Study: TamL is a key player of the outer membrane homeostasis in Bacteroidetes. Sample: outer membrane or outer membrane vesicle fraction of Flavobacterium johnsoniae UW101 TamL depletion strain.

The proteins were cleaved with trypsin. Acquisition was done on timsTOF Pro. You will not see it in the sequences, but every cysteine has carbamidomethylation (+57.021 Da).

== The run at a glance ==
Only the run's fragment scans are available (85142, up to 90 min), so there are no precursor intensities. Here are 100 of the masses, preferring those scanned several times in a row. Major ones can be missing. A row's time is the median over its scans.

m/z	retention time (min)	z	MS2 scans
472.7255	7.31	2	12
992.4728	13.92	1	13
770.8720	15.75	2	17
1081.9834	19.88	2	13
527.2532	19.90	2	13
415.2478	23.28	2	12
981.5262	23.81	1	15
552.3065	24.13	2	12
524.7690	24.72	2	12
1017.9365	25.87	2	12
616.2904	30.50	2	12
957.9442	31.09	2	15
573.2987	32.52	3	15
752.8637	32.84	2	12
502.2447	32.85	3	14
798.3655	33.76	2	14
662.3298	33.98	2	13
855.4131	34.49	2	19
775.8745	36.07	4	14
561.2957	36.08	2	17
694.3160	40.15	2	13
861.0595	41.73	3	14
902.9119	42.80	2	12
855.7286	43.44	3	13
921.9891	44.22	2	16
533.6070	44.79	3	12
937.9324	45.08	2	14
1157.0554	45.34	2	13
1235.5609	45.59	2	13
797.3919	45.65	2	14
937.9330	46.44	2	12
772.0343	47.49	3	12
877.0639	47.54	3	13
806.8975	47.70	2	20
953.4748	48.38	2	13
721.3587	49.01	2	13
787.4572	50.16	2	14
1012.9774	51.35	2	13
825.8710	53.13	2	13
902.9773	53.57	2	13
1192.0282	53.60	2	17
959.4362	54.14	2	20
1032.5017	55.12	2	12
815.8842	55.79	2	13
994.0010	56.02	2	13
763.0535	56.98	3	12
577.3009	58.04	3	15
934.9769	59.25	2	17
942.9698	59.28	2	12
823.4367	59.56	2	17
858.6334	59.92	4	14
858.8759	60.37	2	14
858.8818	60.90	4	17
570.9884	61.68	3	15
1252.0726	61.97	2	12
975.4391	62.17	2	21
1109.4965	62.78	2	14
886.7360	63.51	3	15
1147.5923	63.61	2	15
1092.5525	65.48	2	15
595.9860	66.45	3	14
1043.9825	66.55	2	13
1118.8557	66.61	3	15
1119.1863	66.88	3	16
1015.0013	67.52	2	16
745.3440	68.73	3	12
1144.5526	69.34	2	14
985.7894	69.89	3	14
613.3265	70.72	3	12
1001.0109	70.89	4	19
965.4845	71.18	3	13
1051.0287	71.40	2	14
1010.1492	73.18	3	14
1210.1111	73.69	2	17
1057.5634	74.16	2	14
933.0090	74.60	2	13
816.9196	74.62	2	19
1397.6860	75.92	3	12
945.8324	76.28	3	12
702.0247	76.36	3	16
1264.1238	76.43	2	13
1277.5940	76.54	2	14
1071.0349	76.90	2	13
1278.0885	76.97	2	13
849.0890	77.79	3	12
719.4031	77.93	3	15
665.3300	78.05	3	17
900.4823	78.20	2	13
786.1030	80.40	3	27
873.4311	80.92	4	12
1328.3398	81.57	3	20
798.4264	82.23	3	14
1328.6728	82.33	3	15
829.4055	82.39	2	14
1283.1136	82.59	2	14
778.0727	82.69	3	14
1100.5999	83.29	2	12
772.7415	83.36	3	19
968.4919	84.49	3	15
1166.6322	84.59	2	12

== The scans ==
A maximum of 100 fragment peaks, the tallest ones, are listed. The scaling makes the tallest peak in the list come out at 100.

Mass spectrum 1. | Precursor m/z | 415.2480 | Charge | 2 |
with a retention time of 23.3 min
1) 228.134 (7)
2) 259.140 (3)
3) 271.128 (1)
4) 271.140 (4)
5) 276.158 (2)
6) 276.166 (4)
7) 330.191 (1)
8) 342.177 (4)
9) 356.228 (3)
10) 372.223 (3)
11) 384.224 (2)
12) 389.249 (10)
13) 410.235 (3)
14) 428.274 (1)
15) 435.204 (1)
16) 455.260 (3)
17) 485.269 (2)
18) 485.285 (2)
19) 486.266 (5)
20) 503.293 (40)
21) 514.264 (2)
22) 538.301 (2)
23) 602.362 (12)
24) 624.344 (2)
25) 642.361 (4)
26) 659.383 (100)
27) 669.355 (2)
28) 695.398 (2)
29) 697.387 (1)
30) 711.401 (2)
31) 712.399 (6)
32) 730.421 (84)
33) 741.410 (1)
What each peak is:
- y2, 276.166
- y3, 389.249
- y4, 503.293
- y5, 602.362
- y6, 659.383
- y6++, 330.191
- y7, 730.421
- b3, 228.134
- y2-NH3, 259.140
- y3-NH3, 372.223
- y4-H2O, 485.285
- y4-NH3, 486.266
- y6-NH3, 642.361
- GVN internal, 271.140
- AGVN internal, 342.177
- GVNI internal, 384.224
Peptide: VAGVNITR, probability 0.99
Protein: SusC-like TonB-dependent receptor (Fjoh_0403, A5FMY7)

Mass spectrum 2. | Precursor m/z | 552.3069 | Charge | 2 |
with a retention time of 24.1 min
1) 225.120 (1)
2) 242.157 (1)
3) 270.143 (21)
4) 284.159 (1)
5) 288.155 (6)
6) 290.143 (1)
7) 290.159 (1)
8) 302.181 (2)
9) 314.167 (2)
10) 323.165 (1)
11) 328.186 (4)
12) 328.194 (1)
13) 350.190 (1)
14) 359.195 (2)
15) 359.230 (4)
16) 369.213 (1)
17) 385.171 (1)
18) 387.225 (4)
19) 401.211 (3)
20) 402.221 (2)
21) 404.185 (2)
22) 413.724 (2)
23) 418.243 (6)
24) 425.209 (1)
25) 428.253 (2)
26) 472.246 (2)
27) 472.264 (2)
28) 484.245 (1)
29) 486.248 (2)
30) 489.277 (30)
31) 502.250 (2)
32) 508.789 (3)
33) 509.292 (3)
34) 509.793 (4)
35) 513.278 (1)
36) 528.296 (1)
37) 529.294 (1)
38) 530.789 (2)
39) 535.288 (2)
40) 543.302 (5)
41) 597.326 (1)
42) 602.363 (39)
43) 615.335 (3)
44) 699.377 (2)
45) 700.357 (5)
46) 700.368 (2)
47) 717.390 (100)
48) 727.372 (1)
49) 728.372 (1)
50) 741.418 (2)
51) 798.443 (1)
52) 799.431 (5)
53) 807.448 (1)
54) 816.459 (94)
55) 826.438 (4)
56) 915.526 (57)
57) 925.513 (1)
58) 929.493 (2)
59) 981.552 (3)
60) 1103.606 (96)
What each peak is:
- y2, 290.143
- y3, 418.243
- y4, 489.277
- y5, 602.363
- y6, 717.390
- y6++, 359.195
- y7, 816.459
- y8, 915.526
- y9++, 508.789
- b3, 288.155
- b4, 387.225
- b5, 502.250
- b6, 615.335
- b9, 929.493
- y3-NH3, 401.211
- y4-NH3, 472.246
- y6-H2O, 699.377
- y6-NH3, 700.368
- y6-H2O++, 350.190
- y7-H2O, 798.443
- y7-NH3, 799.431
- b3-H2O, 270.143
- b4-H2O, 369.213
- b5-H2O, 484.245
- b6-H2O, 597.326
- a4, 359.230
- prec-H2O++, 543.302
- prec, 1103.606
- VDI internal, 328.186
- DIAK internal, 428.253
- y9++ 13C, 509.292
Peptide: STVVDIAKDR, probability 0.99
Protein: SusC-like TonB-dependent receptor (Fjoh_0736, A5FLZ8)

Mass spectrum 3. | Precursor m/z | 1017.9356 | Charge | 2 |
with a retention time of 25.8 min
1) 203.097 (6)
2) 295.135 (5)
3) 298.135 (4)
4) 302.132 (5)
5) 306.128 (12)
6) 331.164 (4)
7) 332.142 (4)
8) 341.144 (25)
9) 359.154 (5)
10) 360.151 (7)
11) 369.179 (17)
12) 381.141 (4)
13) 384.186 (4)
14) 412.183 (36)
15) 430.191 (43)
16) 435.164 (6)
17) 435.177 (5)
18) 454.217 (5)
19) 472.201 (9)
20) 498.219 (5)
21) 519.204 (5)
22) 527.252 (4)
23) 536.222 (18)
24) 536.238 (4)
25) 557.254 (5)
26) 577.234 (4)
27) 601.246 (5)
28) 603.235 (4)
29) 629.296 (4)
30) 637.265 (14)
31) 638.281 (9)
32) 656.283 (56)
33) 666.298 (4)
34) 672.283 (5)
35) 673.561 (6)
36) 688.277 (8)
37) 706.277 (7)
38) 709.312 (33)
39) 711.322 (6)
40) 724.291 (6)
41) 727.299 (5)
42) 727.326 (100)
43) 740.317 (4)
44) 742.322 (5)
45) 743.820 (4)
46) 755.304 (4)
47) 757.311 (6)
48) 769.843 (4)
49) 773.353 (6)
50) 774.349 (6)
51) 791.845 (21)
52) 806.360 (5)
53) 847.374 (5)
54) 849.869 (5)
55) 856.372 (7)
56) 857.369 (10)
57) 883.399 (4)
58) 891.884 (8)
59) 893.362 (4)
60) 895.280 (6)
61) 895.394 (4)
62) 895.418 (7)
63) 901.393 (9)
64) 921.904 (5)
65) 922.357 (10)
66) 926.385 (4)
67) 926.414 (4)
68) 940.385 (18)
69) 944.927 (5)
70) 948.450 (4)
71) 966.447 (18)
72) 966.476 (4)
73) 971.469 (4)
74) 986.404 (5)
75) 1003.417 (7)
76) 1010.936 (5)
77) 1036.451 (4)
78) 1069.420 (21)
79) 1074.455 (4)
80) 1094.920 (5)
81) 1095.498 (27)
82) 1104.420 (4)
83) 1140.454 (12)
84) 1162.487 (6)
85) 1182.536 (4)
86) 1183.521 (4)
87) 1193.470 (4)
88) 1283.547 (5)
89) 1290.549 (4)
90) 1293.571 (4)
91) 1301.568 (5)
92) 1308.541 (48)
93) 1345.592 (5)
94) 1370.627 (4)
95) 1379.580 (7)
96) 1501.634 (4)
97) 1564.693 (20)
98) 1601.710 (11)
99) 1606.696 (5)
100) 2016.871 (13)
What each peak is:
- y3, 306.128
- y4, 435.177
- y5, 536.222
- y6, 637.265
- y7, 724.291
- y9, 940.385
- y10, 1069.420
- y11, 1140.454
- y13, 1308.541
- y14, 1379.580
- b4, 359.154
- b5, 430.191
- b6, 527.252
- b7, 656.283
- b8, 727.326
- b10, 895.418
- b11, 966.447
- b12, 1095.498
- b13, 1182.536
- y7-H2O, 706.277
- y9-H2O, 922.357
- y12-H2O, 1193.470
- y13-H2O, 1290.549
- b4-H2O, 341.144
- b5-H2O, 412.183
- b7-H2O, 638.281
- b8-H2O, 709.312
- b9-H2O, 806.360
- b11-H2O, 948.450
- b14-H2O, 1293.571
- TEA internal, 302.132
- APEA internal, 369.179
Peptide: AEGTAPEAPAAESESTTEASE, probability 0.99
Protein: Large ribosomal subunit protein bL17 (rplQ, A5FN14)

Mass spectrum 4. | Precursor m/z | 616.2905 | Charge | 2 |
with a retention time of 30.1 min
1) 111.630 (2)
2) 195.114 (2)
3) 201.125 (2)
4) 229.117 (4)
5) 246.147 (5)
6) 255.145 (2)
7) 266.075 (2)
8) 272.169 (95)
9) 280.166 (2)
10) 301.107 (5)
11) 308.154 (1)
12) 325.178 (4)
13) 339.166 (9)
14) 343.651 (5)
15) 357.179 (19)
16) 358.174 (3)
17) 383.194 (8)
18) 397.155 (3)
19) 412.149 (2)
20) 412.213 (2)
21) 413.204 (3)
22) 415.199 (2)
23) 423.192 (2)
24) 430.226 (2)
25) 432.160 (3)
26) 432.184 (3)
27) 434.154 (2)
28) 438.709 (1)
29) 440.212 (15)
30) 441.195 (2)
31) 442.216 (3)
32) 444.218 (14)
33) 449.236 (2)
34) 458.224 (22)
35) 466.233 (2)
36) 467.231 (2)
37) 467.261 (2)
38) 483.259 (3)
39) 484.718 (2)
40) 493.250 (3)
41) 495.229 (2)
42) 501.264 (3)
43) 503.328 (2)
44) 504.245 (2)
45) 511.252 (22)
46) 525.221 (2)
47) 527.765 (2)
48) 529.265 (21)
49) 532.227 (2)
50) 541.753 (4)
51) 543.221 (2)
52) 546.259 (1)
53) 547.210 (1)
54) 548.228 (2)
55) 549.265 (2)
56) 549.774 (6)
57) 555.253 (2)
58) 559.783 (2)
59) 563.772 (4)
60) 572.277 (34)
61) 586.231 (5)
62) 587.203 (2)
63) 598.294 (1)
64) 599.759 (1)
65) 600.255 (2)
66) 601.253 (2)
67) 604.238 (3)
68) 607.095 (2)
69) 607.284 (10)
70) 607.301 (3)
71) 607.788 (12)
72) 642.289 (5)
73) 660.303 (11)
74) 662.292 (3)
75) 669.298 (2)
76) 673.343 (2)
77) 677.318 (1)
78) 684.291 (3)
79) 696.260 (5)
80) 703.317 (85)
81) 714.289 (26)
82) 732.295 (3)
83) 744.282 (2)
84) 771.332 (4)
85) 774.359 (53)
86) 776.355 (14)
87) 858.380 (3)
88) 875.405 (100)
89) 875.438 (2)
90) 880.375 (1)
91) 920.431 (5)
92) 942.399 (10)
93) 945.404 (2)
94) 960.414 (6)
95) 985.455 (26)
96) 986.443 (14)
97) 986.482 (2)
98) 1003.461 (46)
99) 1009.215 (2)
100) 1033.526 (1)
What each peak is:
- y2, 272.169
- y4, 444.218
- y5, 572.277
- y6, 703.317
- y7, 774.359
- y8, 875.405
- y9, 1003.461
- b2, 229.117
- b3, 357.179
- b4, 458.224
- b5, 529.265
- b6, 660.303
- b9, 960.414
- y2-NH3, 255.145
- y5-NH3, 555.253
- y6-NH3++, 343.651
- y8-NH3, 858.380
- y9-H2O, 985.455
- y9-NH3, 986.443
- y10-H2O++, 549.774
- b3-H2O, 339.166
- b4-H2O, 440.212
- b4-NH3, 441.195
- b5-H2O, 511.252
- b6-H2O, 642.289
- b7-NH3, 771.332
- b9-H2O, 942.399
- a2, 201.125
- a4, 430.226
- a5, 501.264
- prec-H2O++, 607.284
- prec-NH3++, 607.788
Peptide: DLQTAMQGDPR, probability 0.99
Protein: Starch-binding associating with outer membrane (SAMN05444388_101373, A0A1M5GES7)

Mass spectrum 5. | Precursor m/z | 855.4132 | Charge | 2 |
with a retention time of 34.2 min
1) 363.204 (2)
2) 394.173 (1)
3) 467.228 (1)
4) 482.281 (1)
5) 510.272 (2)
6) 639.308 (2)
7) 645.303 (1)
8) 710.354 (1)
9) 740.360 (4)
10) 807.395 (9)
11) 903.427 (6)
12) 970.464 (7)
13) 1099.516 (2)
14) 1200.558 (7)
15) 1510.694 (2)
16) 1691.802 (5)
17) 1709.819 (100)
What each peak is:
- y6, 639.308
- y7, 710.354
- y8, 807.395
- y9, 970.464
- y10, 1099.516
- y11, 1200.558
- y13, 1510.694
- b3, 363.204
- b4, 510.272
- b6, 740.360
- b7, 903.427
- a4, 482.281
- prec, 1709.819
Peptide: AKYFTEYPAGSGQYK, probability 0.99
Protein: RagB/SusD domain protein (Fjoh_0404, A5FMX2)

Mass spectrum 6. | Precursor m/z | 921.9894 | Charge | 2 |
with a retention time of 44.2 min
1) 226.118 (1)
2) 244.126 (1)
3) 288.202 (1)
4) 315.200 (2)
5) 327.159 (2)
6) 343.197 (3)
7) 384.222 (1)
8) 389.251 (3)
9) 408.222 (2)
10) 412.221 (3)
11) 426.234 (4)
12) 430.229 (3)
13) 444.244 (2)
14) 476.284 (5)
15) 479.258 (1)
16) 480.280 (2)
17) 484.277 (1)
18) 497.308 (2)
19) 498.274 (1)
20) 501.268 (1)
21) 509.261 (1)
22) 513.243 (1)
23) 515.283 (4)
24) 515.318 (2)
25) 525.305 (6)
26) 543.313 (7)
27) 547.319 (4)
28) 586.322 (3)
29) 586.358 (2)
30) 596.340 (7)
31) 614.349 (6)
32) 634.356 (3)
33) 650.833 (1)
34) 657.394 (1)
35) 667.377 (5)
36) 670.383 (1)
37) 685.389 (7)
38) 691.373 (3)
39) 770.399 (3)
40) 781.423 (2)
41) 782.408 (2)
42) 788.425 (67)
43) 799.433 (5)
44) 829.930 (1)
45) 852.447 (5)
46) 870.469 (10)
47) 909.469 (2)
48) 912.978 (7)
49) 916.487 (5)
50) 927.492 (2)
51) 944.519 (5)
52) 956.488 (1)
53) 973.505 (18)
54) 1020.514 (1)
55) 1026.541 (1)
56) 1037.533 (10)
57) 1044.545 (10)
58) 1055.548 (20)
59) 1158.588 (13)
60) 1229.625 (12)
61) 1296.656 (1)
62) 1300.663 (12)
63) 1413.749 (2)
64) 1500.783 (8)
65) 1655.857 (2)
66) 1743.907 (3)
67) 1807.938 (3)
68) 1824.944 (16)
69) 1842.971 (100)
What each peak is:
- y2, 288.202
- y3, 389.251
- y4, 476.284
- y5, 547.319
- y6, 634.356
- y7, 691.373
- y8, 788.425
- y9, 916.487
- y10, 973.505
- y11, 1044.545
- y12, 1158.588
- y13, 1229.625
- y14, 1300.663
- y14++, 650.833
- y15, 1413.749
- y16, 1500.783
- y19, 1743.907
- b3, 244.126
- b4, 343.197
- b5, 430.229
- b6, 543.313
- b7, 614.349
- b8, 685.389
- b9, 799.433
- b10, 870.469
- b11, 927.492
- b12, 1055.548
- b15, 1296.656
- y10-NH3, 956.488
- y11-H2O, 1026.541
- b3-H2O, 226.118
- b5-H2O, 412.221
- b6-H2O, 525.305
- b7-H2O, 596.340
- b8-H2O, 667.377
- b9-H2O, 781.423
- b9-NH3, 782.408
- b10-H2O, 852.447
- b11-H2O, 909.469
- b12-H2O, 1037.533
- a4, 315.200
- a6, 515.318
- a7, 586.358
- a8, 657.394
- prec-H2O++, 912.978
- prec, 1842.971
Peptide: VSGVSIAANAGQPGSASTIR, probability 0.99
Protein: TonB-linked outer membrane protein, SusC/RagA family (SAMN05444388_101374, A0A1M5GE35)

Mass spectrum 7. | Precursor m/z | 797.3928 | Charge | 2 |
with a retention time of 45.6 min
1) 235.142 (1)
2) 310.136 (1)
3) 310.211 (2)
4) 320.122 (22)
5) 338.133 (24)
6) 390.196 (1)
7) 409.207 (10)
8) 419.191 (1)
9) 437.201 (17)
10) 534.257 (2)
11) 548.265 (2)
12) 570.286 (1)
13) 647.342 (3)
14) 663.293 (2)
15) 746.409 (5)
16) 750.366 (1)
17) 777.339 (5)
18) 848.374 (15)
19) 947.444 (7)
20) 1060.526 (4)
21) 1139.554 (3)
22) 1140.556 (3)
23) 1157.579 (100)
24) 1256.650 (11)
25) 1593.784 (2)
What each peak is:
- y3, 390.196
- y5, 548.265
- y6, 663.293
- y7, 777.339
- y8, 848.374
- y9, 947.444
- y10, 1060.526
- y11, 1157.579
- y12, 1256.650
- b3, 338.133
- b4, 437.201
- b5, 534.257
- b6, 647.342
- b7, 746.409
- y11-H2O, 1139.554
- y11-NH3, 1140.556
- y11-H2O++, 570.286
- b3-H2O, 320.122
- b4-H2O, 419.191
- a3, 310.136
- a4, 409.207
- prec, 1593.784
- VPL internal, 310.211
Peptide: SSYVPLVANDSAENK, probability 0.99
Protein: Chemotaxis protein MotB (SAMN05444388_11065, A0A1M5SNU0)

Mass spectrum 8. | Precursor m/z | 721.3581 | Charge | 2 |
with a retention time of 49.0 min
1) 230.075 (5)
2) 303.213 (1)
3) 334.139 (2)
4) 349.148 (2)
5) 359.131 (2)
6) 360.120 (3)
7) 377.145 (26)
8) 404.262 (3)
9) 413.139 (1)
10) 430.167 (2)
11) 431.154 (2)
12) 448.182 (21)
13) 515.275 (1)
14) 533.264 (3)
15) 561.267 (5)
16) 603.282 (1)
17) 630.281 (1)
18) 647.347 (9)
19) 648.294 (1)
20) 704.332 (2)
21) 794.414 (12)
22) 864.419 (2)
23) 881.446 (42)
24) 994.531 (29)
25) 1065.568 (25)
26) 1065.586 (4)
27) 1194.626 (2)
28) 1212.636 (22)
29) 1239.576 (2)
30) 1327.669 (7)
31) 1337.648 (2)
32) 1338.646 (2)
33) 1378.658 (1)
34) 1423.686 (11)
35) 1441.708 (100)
What each peak is:
- y2, 303.213
- y3, 404.262
- y5, 647.347
- y6, 794.414
- y7, 881.446
- y8, 994.531
- y9, 1065.568
- y10, 1212.636
- y11, 1327.669
- b2, 230.075
- b3, 377.145
- b4, 448.182
- b5, 561.267
- b6, 648.294
- y7-NH3, 864.419
- y10-H2O, 1194.626
- b3-H2O, 359.131
- b3-NH3, 360.120
- b4-H2O, 430.167
- b4-NH3, 431.154
- b6-H2O, 630.281
- a3, 349.148
- prec, 1441.708
- DFA internal, 334.139
Peptide: NDFALSFNETKR, probability 0.99
Protein: TonB-dependent receptor, plug (Fjoh_1490, A5FJU2)

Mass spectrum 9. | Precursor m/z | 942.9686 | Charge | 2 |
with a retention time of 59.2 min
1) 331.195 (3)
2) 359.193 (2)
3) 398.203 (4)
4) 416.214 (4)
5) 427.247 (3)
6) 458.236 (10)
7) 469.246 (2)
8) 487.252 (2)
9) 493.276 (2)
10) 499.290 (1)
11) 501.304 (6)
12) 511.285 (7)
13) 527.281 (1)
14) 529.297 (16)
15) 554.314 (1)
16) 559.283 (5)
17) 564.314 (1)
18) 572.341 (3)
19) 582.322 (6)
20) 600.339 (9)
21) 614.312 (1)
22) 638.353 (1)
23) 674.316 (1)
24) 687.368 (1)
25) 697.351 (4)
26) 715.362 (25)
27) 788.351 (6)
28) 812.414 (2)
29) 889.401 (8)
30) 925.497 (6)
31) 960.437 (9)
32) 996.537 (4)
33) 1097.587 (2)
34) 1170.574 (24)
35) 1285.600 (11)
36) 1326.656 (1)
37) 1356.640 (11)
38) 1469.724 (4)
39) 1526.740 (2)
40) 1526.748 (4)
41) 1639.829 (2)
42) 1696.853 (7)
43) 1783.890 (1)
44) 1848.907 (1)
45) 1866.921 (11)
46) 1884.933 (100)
What each peak is:
- y4, 458.236
- y5, 559.283
- y6, 674.316
- y7, 788.351
- y8, 889.401
- y9, 960.437
- y11, 1170.574
- y12, 1285.600
- y13, 1356.640
- y14, 1469.724
- y15, 1526.748
- y16, 1639.829
- y17, 1696.853
- y18, 1783.890
- b4, 359.193
- b5, 416.214
- b6, 529.297
- b7, 600.339
- b8, 715.362
- b9, 812.414
- b10, 925.497
- b11, 996.537
- b12, 1097.587
- b14, 1326.656
- b5-H2O, 398.203
- b6-H2O, 511.285
- b7-H2O, 582.322
- b8-H2O, 697.351
- a4, 331.195
- a6, 501.304
- a7, 572.341
- a8, 687.368
- prec, 1884.933
Peptide: TSGLGIADPIATNDTPEGR, probability 0.99
Protein: OmpA/MotB domain protein (Fjoh_0258, A5FNC8)

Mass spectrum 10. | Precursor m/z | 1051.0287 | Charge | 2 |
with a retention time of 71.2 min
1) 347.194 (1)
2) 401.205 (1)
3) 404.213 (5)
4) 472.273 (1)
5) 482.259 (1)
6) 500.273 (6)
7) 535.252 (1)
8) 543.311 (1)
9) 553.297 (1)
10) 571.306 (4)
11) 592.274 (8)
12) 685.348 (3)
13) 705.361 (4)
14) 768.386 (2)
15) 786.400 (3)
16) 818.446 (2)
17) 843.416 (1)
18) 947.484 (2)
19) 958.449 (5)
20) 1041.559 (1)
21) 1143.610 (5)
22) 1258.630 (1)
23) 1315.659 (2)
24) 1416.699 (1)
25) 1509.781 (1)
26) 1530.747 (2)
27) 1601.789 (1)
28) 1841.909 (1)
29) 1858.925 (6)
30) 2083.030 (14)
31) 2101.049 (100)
What each peak is:
- y3, 347.194
- y4, 404.213
- y5, 535.252
- y6, 592.274
- y7, 705.361
- y8, 818.446
- y9, 947.484
- y11, 1143.610
- y12, 1258.630
- y13, 1315.659
- y14, 1416.699
- y15, 1530.747
- y16, 1601.789
- y19, 1858.925
- b4, 401.205
- b5, 500.273
- b6, 571.306
- b7, 685.348
- b8, 786.400
- b9, 843.416
- b10, 958.449
- b15, 1509.781
- y19-NH3, 1841.909
- b5-H2O, 482.259
- b6-H2O, 553.297
- b8-H2O, 768.386
- a6, 543.311
- prec, 2101.049
Peptide: IETGVANTGDPVEIIGMGAEK, probability 0.99
Protein: Elongation factor Tu (tuf, A5FIJ9)

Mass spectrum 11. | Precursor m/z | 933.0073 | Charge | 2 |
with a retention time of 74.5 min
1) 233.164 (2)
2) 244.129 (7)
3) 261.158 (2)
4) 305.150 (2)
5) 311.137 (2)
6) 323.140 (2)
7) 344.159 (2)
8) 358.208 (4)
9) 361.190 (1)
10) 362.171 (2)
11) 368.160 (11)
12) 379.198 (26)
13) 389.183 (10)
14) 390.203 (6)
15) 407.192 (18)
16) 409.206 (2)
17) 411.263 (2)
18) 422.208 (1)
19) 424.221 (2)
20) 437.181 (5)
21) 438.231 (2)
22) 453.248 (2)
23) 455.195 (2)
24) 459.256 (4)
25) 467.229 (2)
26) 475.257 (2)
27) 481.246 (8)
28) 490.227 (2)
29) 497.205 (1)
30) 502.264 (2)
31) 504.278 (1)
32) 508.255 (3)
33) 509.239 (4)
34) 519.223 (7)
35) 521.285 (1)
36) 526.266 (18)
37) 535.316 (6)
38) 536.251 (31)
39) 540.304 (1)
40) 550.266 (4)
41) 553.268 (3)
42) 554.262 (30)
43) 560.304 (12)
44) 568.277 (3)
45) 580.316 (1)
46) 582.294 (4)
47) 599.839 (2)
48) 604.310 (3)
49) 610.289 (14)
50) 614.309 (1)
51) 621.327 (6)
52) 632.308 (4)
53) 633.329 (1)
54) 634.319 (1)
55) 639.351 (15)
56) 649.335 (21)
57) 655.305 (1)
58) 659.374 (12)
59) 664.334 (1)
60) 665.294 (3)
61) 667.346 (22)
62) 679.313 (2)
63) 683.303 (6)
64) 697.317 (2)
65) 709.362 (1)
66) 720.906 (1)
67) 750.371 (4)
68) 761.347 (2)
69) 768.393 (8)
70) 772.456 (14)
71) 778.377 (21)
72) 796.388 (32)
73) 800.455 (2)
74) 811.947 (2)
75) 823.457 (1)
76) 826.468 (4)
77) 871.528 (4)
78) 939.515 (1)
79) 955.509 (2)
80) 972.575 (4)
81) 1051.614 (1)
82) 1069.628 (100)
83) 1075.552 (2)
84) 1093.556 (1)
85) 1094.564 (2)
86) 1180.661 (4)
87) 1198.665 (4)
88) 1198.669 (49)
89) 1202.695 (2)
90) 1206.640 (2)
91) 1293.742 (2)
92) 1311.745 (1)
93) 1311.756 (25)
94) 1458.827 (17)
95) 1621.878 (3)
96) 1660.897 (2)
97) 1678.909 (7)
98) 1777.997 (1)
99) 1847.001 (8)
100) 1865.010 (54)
What each peak is:
- y3, 358.208
- y4, 459.256
- y5, 560.304
- y6, 659.374
- y7, 772.456
- y8, 871.528
- y9, 972.575
- y10, 1069.628
- y10++, 535.316
- y11, 1198.669
- y11++, 599.839
- y12, 1311.756
- y13, 1458.827
- y15, 1678.909
- b3, 244.129
- b4, 407.192
- b5, 554.262
- b6, 667.346
- b7, 796.388
- b10, 1093.556
- b11, 1206.640
- y10-H2O, 1051.614
- y11-H2O, 1180.661
- y12-H2O, 1293.742
- y13-H2O++, 720.906
- y15-H2O, 1660.897
- b4-H2O, 389.183
- b5-H2O, 536.251
- b6-H2O, 649.335
- b7-H2O, 778.377
- b10-H2O, 1075.552
- a4, 379.198
- a5, 526.266
- a6, 639.351
- a7, 768.393
- prec, 1865.010
- FI-CO internal, 233.164
- FI internal, 261.158
- YF internal, 311.137
- GYF internal, 368.160
- FIE internal, 390.203
- PTVI internal, 411.263
- YFI internal, 424.221
- VGYF internal, 467.229
- GYFI internal, 481.246
- YFIE internal, 553.268
Peptide: SVGYFIEPTVIVTTNPK, probability 0.99
Protein: L-glutamate gamma-semialdehyde dehydrogenase (SAMN05444388_101152, A0A1M5FX64)

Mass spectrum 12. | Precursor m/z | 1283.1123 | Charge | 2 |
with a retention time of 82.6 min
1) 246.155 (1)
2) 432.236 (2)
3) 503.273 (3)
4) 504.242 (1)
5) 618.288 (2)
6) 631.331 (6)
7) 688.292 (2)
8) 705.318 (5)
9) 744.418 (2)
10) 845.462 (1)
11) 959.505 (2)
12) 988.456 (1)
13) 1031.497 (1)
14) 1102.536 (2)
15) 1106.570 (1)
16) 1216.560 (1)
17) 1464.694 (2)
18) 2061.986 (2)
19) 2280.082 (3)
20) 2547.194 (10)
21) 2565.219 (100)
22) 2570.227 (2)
What each peak is:
- y2, 246.155
- y3, 432.236
- y4, 503.273
- y5, 631.331
- y6, 744.418
- y7, 845.462
- y8, 959.505
- y9, 1106.570
- y12, 1464.694
- y17, 2061.986
- y17++, 1031.497
- y19, 2280.082
- b5, 504.242
- b6, 618.288
- b7, 705.318
- b9, 988.456
- b11, 1216.560
- b7-NH3, 688.292
- prec, 2565.219
Peptide: DGIFANSPWIDENFNTIQAWAR, probability 0.99
Protein: Transporter (SAMN05444388_102590, A0A1M5JLB0)

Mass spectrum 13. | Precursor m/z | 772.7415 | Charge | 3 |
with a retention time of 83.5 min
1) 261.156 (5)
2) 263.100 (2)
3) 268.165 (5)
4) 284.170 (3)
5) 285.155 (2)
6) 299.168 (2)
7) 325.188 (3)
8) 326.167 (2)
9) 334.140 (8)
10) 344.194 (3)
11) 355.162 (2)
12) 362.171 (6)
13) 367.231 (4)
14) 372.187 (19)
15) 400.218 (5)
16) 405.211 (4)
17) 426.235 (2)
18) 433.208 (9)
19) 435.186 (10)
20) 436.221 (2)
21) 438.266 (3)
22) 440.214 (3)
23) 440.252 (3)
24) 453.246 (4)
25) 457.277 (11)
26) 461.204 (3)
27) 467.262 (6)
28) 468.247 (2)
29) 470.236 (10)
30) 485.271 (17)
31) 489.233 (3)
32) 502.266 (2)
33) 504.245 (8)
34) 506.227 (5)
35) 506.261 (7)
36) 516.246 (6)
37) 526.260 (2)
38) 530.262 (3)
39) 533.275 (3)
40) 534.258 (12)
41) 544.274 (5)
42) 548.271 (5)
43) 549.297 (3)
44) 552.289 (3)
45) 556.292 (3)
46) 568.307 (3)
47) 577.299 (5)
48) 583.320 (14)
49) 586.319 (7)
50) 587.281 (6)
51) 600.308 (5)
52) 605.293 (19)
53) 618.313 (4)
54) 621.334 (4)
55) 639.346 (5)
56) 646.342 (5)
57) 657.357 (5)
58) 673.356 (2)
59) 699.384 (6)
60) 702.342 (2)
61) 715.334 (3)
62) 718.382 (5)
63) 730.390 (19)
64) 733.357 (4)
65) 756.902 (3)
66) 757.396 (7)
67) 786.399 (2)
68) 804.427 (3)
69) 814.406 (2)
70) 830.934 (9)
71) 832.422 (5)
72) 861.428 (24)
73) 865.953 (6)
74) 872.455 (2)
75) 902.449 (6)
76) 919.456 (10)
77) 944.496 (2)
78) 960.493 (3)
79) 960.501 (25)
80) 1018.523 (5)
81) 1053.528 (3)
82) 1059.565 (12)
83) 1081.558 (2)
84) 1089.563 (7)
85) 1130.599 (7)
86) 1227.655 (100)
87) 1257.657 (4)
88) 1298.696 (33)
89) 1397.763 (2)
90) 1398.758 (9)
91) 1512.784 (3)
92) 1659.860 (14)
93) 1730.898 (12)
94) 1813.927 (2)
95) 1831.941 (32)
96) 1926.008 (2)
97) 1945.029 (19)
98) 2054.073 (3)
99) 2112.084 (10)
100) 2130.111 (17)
What each peak is:
- y2, 284.170
- y4, 470.236
- y5, 583.320
- y6, 730.390
- y7, 861.428
- y8, 960.501
- y9, 1059.565
- y10, 1130.599
- y11, 1227.655
- y12, 1298.696
- y13, 1397.763
- y13++, 699.384
- y14, 1512.784
- y14++, 756.902
- y15, 1659.860
- y16, 1730.898
- y16++, 865.953
- y17, 1831.941
- y18, 1945.029
- y20, 2130.111
- b4, 372.187
- b5, 485.271
- b6, 586.319
- b7, 657.357
- b8, 804.427
- b9, 919.456
- b10, 1018.523
- b11, 1089.563
- b13, 1257.657
- y17-H2O, 1813.927
- y20-H2O, 2112.084
- b4-NH3, 355.162
- b5-H2O, 467.262
- b5-NH3, 468.247
- b6-H2O, 568.307
- b7-H2O, 639.346
- a4, 344.194
- a5, 457.277
- VAP internal, 268.165
- VGQ internal, 285.155
- AFD internal, 334.140
- FDV internal, 362.171
- GQIT internal, 400.218
- AFDV internal, 433.208
- TAFD internal, 435.186
Peptide: SVGQITAFDVAPAVVMFLGEHK, probability 0.99
Protein: Outer membrane protein beta-barrel domain-containing protein (Fjoh_1311, A5FKD0)

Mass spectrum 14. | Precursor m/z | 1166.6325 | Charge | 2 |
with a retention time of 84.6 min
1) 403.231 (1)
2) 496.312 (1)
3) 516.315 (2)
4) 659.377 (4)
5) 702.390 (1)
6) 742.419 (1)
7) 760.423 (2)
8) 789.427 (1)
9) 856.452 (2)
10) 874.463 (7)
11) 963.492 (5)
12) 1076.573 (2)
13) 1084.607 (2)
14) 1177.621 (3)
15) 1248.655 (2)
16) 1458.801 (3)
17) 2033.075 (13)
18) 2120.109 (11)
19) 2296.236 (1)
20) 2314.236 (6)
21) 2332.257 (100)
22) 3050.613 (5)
What each peak is:
- y3, 403.231
- y4, 516.315
- y5, 702.390
- y6, 789.427
- y8, 963.492
- y9, 1076.573
- y10, 1177.621
- y11, 1248.655
- y13, 1458.801
- y18, 2033.075
- y19, 2120.109
- b5, 496.312
- b6, 659.377
- b7, 760.423
- b8, 874.463
- b10, 1084.607
- b7-H2O, 742.419
- b8-H2O, 856.452
- prec, 2332.257
Peptide: IVSPVYTNPIATISSSWLDIR, probability 0.99
Protein: RagB/SusD domain protein (Fjoh_4558, A5FB66)

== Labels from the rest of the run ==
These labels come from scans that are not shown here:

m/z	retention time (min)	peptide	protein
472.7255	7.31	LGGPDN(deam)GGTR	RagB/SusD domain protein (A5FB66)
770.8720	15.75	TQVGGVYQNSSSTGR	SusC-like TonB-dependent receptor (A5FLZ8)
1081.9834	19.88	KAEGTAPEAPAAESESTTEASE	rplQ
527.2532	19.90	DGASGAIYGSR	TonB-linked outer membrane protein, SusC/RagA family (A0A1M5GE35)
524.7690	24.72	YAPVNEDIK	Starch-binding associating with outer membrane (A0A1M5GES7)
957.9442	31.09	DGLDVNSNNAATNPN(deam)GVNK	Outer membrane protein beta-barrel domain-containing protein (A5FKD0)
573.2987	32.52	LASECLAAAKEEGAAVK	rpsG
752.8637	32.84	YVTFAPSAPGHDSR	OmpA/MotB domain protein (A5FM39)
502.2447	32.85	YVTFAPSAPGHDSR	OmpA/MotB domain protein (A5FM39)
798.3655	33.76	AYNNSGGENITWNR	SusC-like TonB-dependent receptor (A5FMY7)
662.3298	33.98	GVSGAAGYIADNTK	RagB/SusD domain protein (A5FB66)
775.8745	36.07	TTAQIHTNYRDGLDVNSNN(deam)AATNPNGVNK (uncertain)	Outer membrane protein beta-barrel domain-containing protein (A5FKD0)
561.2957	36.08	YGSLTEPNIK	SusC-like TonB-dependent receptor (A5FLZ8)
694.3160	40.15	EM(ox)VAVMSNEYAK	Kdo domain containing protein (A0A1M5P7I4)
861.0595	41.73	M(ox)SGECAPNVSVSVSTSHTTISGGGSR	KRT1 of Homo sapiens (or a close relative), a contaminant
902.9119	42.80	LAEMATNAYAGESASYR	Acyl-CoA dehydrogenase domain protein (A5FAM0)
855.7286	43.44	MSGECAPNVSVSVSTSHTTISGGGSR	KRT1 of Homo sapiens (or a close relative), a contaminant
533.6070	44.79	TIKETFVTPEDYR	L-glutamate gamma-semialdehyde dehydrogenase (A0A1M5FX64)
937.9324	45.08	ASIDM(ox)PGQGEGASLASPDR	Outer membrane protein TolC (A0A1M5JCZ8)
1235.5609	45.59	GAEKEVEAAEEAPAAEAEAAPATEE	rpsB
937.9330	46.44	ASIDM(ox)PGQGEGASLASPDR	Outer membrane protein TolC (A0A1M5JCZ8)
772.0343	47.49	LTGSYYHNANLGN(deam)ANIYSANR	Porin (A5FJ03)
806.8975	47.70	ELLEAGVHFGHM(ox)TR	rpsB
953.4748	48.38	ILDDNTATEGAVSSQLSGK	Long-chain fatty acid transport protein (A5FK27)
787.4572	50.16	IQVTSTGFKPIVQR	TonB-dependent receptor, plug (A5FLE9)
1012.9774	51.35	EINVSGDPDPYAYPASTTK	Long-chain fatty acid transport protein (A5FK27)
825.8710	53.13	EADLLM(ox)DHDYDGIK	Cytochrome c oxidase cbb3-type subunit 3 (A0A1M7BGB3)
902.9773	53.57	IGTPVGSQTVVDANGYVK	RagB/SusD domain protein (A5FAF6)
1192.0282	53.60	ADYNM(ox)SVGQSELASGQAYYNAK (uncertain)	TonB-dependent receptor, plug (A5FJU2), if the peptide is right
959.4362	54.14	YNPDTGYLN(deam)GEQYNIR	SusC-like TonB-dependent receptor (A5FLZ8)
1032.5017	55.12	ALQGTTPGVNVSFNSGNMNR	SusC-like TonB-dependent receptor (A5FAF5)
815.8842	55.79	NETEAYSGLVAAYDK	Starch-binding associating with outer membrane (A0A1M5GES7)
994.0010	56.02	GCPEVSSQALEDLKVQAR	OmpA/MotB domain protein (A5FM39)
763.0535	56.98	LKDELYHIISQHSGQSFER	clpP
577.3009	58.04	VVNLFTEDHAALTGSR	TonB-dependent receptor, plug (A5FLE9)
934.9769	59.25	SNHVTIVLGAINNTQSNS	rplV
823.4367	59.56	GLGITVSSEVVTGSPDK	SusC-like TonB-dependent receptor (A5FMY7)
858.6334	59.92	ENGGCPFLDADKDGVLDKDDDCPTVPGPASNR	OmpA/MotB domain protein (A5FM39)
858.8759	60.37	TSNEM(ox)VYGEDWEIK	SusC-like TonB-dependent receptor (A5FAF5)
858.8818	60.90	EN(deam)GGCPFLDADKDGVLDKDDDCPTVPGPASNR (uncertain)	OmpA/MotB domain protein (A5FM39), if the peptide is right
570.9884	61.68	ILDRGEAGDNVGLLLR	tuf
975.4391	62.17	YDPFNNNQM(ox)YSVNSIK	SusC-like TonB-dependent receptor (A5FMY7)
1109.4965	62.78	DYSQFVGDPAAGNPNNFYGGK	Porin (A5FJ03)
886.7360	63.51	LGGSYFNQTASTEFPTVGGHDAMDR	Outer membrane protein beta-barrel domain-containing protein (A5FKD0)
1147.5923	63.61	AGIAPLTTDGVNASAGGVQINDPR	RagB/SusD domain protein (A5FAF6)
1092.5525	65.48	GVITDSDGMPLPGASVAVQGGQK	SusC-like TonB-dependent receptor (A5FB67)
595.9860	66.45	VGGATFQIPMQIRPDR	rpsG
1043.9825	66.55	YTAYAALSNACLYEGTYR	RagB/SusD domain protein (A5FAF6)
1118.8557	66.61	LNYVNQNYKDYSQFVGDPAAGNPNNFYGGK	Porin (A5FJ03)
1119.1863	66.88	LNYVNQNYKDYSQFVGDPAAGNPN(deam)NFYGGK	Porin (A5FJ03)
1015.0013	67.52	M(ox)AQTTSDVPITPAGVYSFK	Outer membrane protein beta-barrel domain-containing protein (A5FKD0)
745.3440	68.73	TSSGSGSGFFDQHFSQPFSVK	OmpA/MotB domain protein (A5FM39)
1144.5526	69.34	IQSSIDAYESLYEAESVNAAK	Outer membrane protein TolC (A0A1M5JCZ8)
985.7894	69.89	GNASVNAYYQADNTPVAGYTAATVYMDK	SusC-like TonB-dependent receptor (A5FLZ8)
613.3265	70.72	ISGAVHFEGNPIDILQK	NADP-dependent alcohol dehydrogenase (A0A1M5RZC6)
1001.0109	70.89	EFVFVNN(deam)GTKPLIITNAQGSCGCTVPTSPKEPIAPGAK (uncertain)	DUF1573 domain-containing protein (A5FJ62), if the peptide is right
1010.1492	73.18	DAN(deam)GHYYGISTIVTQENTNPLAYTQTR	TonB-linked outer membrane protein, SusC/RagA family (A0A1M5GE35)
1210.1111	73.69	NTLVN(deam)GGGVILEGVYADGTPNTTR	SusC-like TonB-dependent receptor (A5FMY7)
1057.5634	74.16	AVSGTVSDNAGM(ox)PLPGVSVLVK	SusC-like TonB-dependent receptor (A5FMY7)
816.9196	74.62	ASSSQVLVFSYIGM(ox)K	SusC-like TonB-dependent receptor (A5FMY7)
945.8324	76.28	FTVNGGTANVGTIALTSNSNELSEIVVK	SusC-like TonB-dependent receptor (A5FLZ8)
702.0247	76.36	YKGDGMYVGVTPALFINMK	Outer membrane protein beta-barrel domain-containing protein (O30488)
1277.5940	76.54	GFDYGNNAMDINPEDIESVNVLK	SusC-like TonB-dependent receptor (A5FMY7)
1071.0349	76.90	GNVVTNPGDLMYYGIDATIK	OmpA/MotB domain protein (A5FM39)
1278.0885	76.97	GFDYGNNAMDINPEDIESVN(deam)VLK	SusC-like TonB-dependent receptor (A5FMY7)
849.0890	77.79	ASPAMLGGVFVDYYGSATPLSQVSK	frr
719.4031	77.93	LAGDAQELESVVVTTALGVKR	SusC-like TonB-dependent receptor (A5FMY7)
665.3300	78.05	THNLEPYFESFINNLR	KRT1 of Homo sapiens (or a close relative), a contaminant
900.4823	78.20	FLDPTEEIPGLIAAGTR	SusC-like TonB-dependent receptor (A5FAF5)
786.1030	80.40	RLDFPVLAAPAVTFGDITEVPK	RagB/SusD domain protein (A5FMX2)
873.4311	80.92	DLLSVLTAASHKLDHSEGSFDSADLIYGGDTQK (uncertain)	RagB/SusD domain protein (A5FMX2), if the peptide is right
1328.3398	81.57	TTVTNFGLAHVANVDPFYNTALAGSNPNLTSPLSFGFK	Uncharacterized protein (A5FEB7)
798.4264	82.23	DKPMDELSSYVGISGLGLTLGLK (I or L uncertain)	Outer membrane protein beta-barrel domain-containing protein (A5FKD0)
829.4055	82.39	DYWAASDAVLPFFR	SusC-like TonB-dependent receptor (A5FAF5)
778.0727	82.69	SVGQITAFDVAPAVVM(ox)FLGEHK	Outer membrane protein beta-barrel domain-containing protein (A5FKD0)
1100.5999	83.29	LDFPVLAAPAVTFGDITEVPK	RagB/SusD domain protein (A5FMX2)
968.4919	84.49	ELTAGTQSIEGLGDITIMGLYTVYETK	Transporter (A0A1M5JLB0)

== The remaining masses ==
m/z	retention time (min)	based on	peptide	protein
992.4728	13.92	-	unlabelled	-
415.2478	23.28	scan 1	VAGVNITR	SusC-like TonB-dependent receptor (A5FMY7)
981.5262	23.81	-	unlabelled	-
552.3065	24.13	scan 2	STVVDIAKDR	SusC-like TonB-dependent receptor (A5FLZ8)
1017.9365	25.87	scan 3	AEGTAPEAPAAESESTTEASE	rplQ
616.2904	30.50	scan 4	DLQTAMQGDPR	Starch-binding associating with outer membrane (A0A1M5GES7)
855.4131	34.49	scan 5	AKYFTEYPAGSGQYK	RagB/SusD domain protein (A5FMX2)
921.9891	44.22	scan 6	VSGVSIAANAGQPGSASTIR	TonB-linked outer membrane protein, SusC/RagA family (A0A1M5GE35)
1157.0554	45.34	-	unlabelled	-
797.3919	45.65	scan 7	SSYVPLVANDSAENK	Chemotaxis protein MotB (A0A1M5SNU0)
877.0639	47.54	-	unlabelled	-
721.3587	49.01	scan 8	NDFALSFNETKR	TonB-dependent receptor, plug (A5FJU2)
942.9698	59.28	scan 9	TSGLGIADPIATNDTPEGR	OmpA/MotB domain protein (A5FNC8)
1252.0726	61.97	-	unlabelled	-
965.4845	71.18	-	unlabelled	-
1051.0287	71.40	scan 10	IETGVANTGDPVEIIGMGAEK	tuf
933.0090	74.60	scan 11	SVGYFIEPTVIVTTNPK	L-glutamate gamma-semialdehyde dehydrogenase (A0A1M5FX64)
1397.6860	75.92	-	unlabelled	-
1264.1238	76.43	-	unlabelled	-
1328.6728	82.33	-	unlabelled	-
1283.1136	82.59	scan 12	DGIFANSPWIDENFNTIQAWAR	Transporter (A0A1M5JLB0)
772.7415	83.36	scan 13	SVGQITAFDVAPAVVMFLGEHK	Outer membrane protein beta-barrel domain-containing protein (A5FKD0)
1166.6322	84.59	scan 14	IVSPVYTNPIATISSSWLDIR	RagB/SusD domain protein (A5FB66)

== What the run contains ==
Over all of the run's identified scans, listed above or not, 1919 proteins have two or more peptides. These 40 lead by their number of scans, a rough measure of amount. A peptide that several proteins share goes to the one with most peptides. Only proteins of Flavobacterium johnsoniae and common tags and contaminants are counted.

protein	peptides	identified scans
SusC-like TonB-dependent receptor (Fjoh_0403, A5FMY7)	176	1728
Porin (Fjoh_1779, A5FJ03)	104	1454
SusC-like TonB-dependent receptor (Fjoh_0736, A5FLZ8)	135	1375
RagB/SusD domain protein (Fjoh_0404, A5FMX2)	89	1106
Outer membrane receptor proteins, mostly Fe transport (SAMN05444388_101690, A0A1M5H4G5)	127	1064
OmpA/MotB domain protein (Fjoh_0697, A5FM39)	96	895
TonB-linked outer membrane protein, SusC/RagA family (SAMN05444388_101374, A0A1M5GE35)	111	812
Outer membrane protein beta-barrel domain-containing protein (Fjoh_1311, A5FKD0)	50	731
L-glutamate gamma-semialdehyde dehydrogenase (SAMN05444388_101152, A0A1M5FX64)	78	684
Elongation factor Tu (tuf, A5FIJ9)	39	677
SusC-like TonB-dependent receptor (Fjoh_4814, A5FAF5)	95	614
Chemotaxis protein MotB (SAMN05444388_11065, A0A1M5SNU0)	70	614
SusC-like TonB-dependent receptor (Fjoh_4559, A5FB67)	79	491
TonB-dependent receptor, plug (Fjoh_1490, A5FJU2)	83	469
Small ribosomal subunit protein uS3 (rpsC, A5FMZ4)	41	465
RagB/SusD domain protein (Fjoh_4558, A5FB66)	46	461
Small ribosomal subunit protein uS7 (rpsG, A5FMY4)	41	461
Keratin, type II cytoskeletal 1 (KRT1, P04264, Homo sapiens), a common contaminant	76	433
Starch-binding associating with outer membrane (SAMN05444388_101373, A0A1M5GES7)	50	432
RagB/SusD domain protein (Fjoh_4815, A5FAF6)	56	417
4Fe-4S ferredoxin, iron-sulfur binding domain protein (Fjoh_1635, A5FJF2)	60	408
DNA-directed RNA polymerase subunit beta' (rpoC, A5FIJ4)	107	400
Transporter (SAMN05444388_102590, A0A1M5JLB0)	48	367
Small ribosomal subunit protein uS2 (rpsB, A5FJG9)	39	359
Keratin, type I cytoskeletal 9 (KRT9, P35527, Homo sapiens), a common contaminant	46	323
Metallophosphoesterase (Fjoh_4929, A5FA43)	94	322
Uncharacterized protein (Fjoh_3442, A5FEB7)	30	307
Large ribosomal subunit protein bL17 (rplQ, A5FN14)	27	302
OmpA/MotB domain protein (Fjoh_0258, A5FNC8)	28	294
TonB-dependent receptor, plug (Fjoh_0928, A5FLE9)	57	288
TonB-dependent siderophore receptor (Fjoh_4221, A5FC34)	61	281
succinate dehydrogenase (SAMN05444388_109143, A0A1M5S6G5)	66	264
DNA-directed RNA polymerase subunit beta (rpoB, A5FIJ3)	85	248
Peptidase family S9B, dipeptidylpeptidase IV domain protein (Fjoh_1419, A5FK22)	66	245
TonB-dependent receptor, plug (Fjoh_0252, A5FND7)	66	243
Albumin (ALB, P02769, Bos taurus), a common contaminant	57	242
TonB-dependent siderophore receptor (Fjoh_2280, A5FHK7)	50	230
Outer membrane protein beta-barrel domain-containing protein (SAMN05444388_101417, O30488)	19	219
Lipocalin-like domain-containing protein (SAMN05444388_103242, A0A1M5KWN4)	16	216
Keratin, type I cytoskeletal 10 (KRT10, P13645, Homo sapiens), a common contaminant	45	214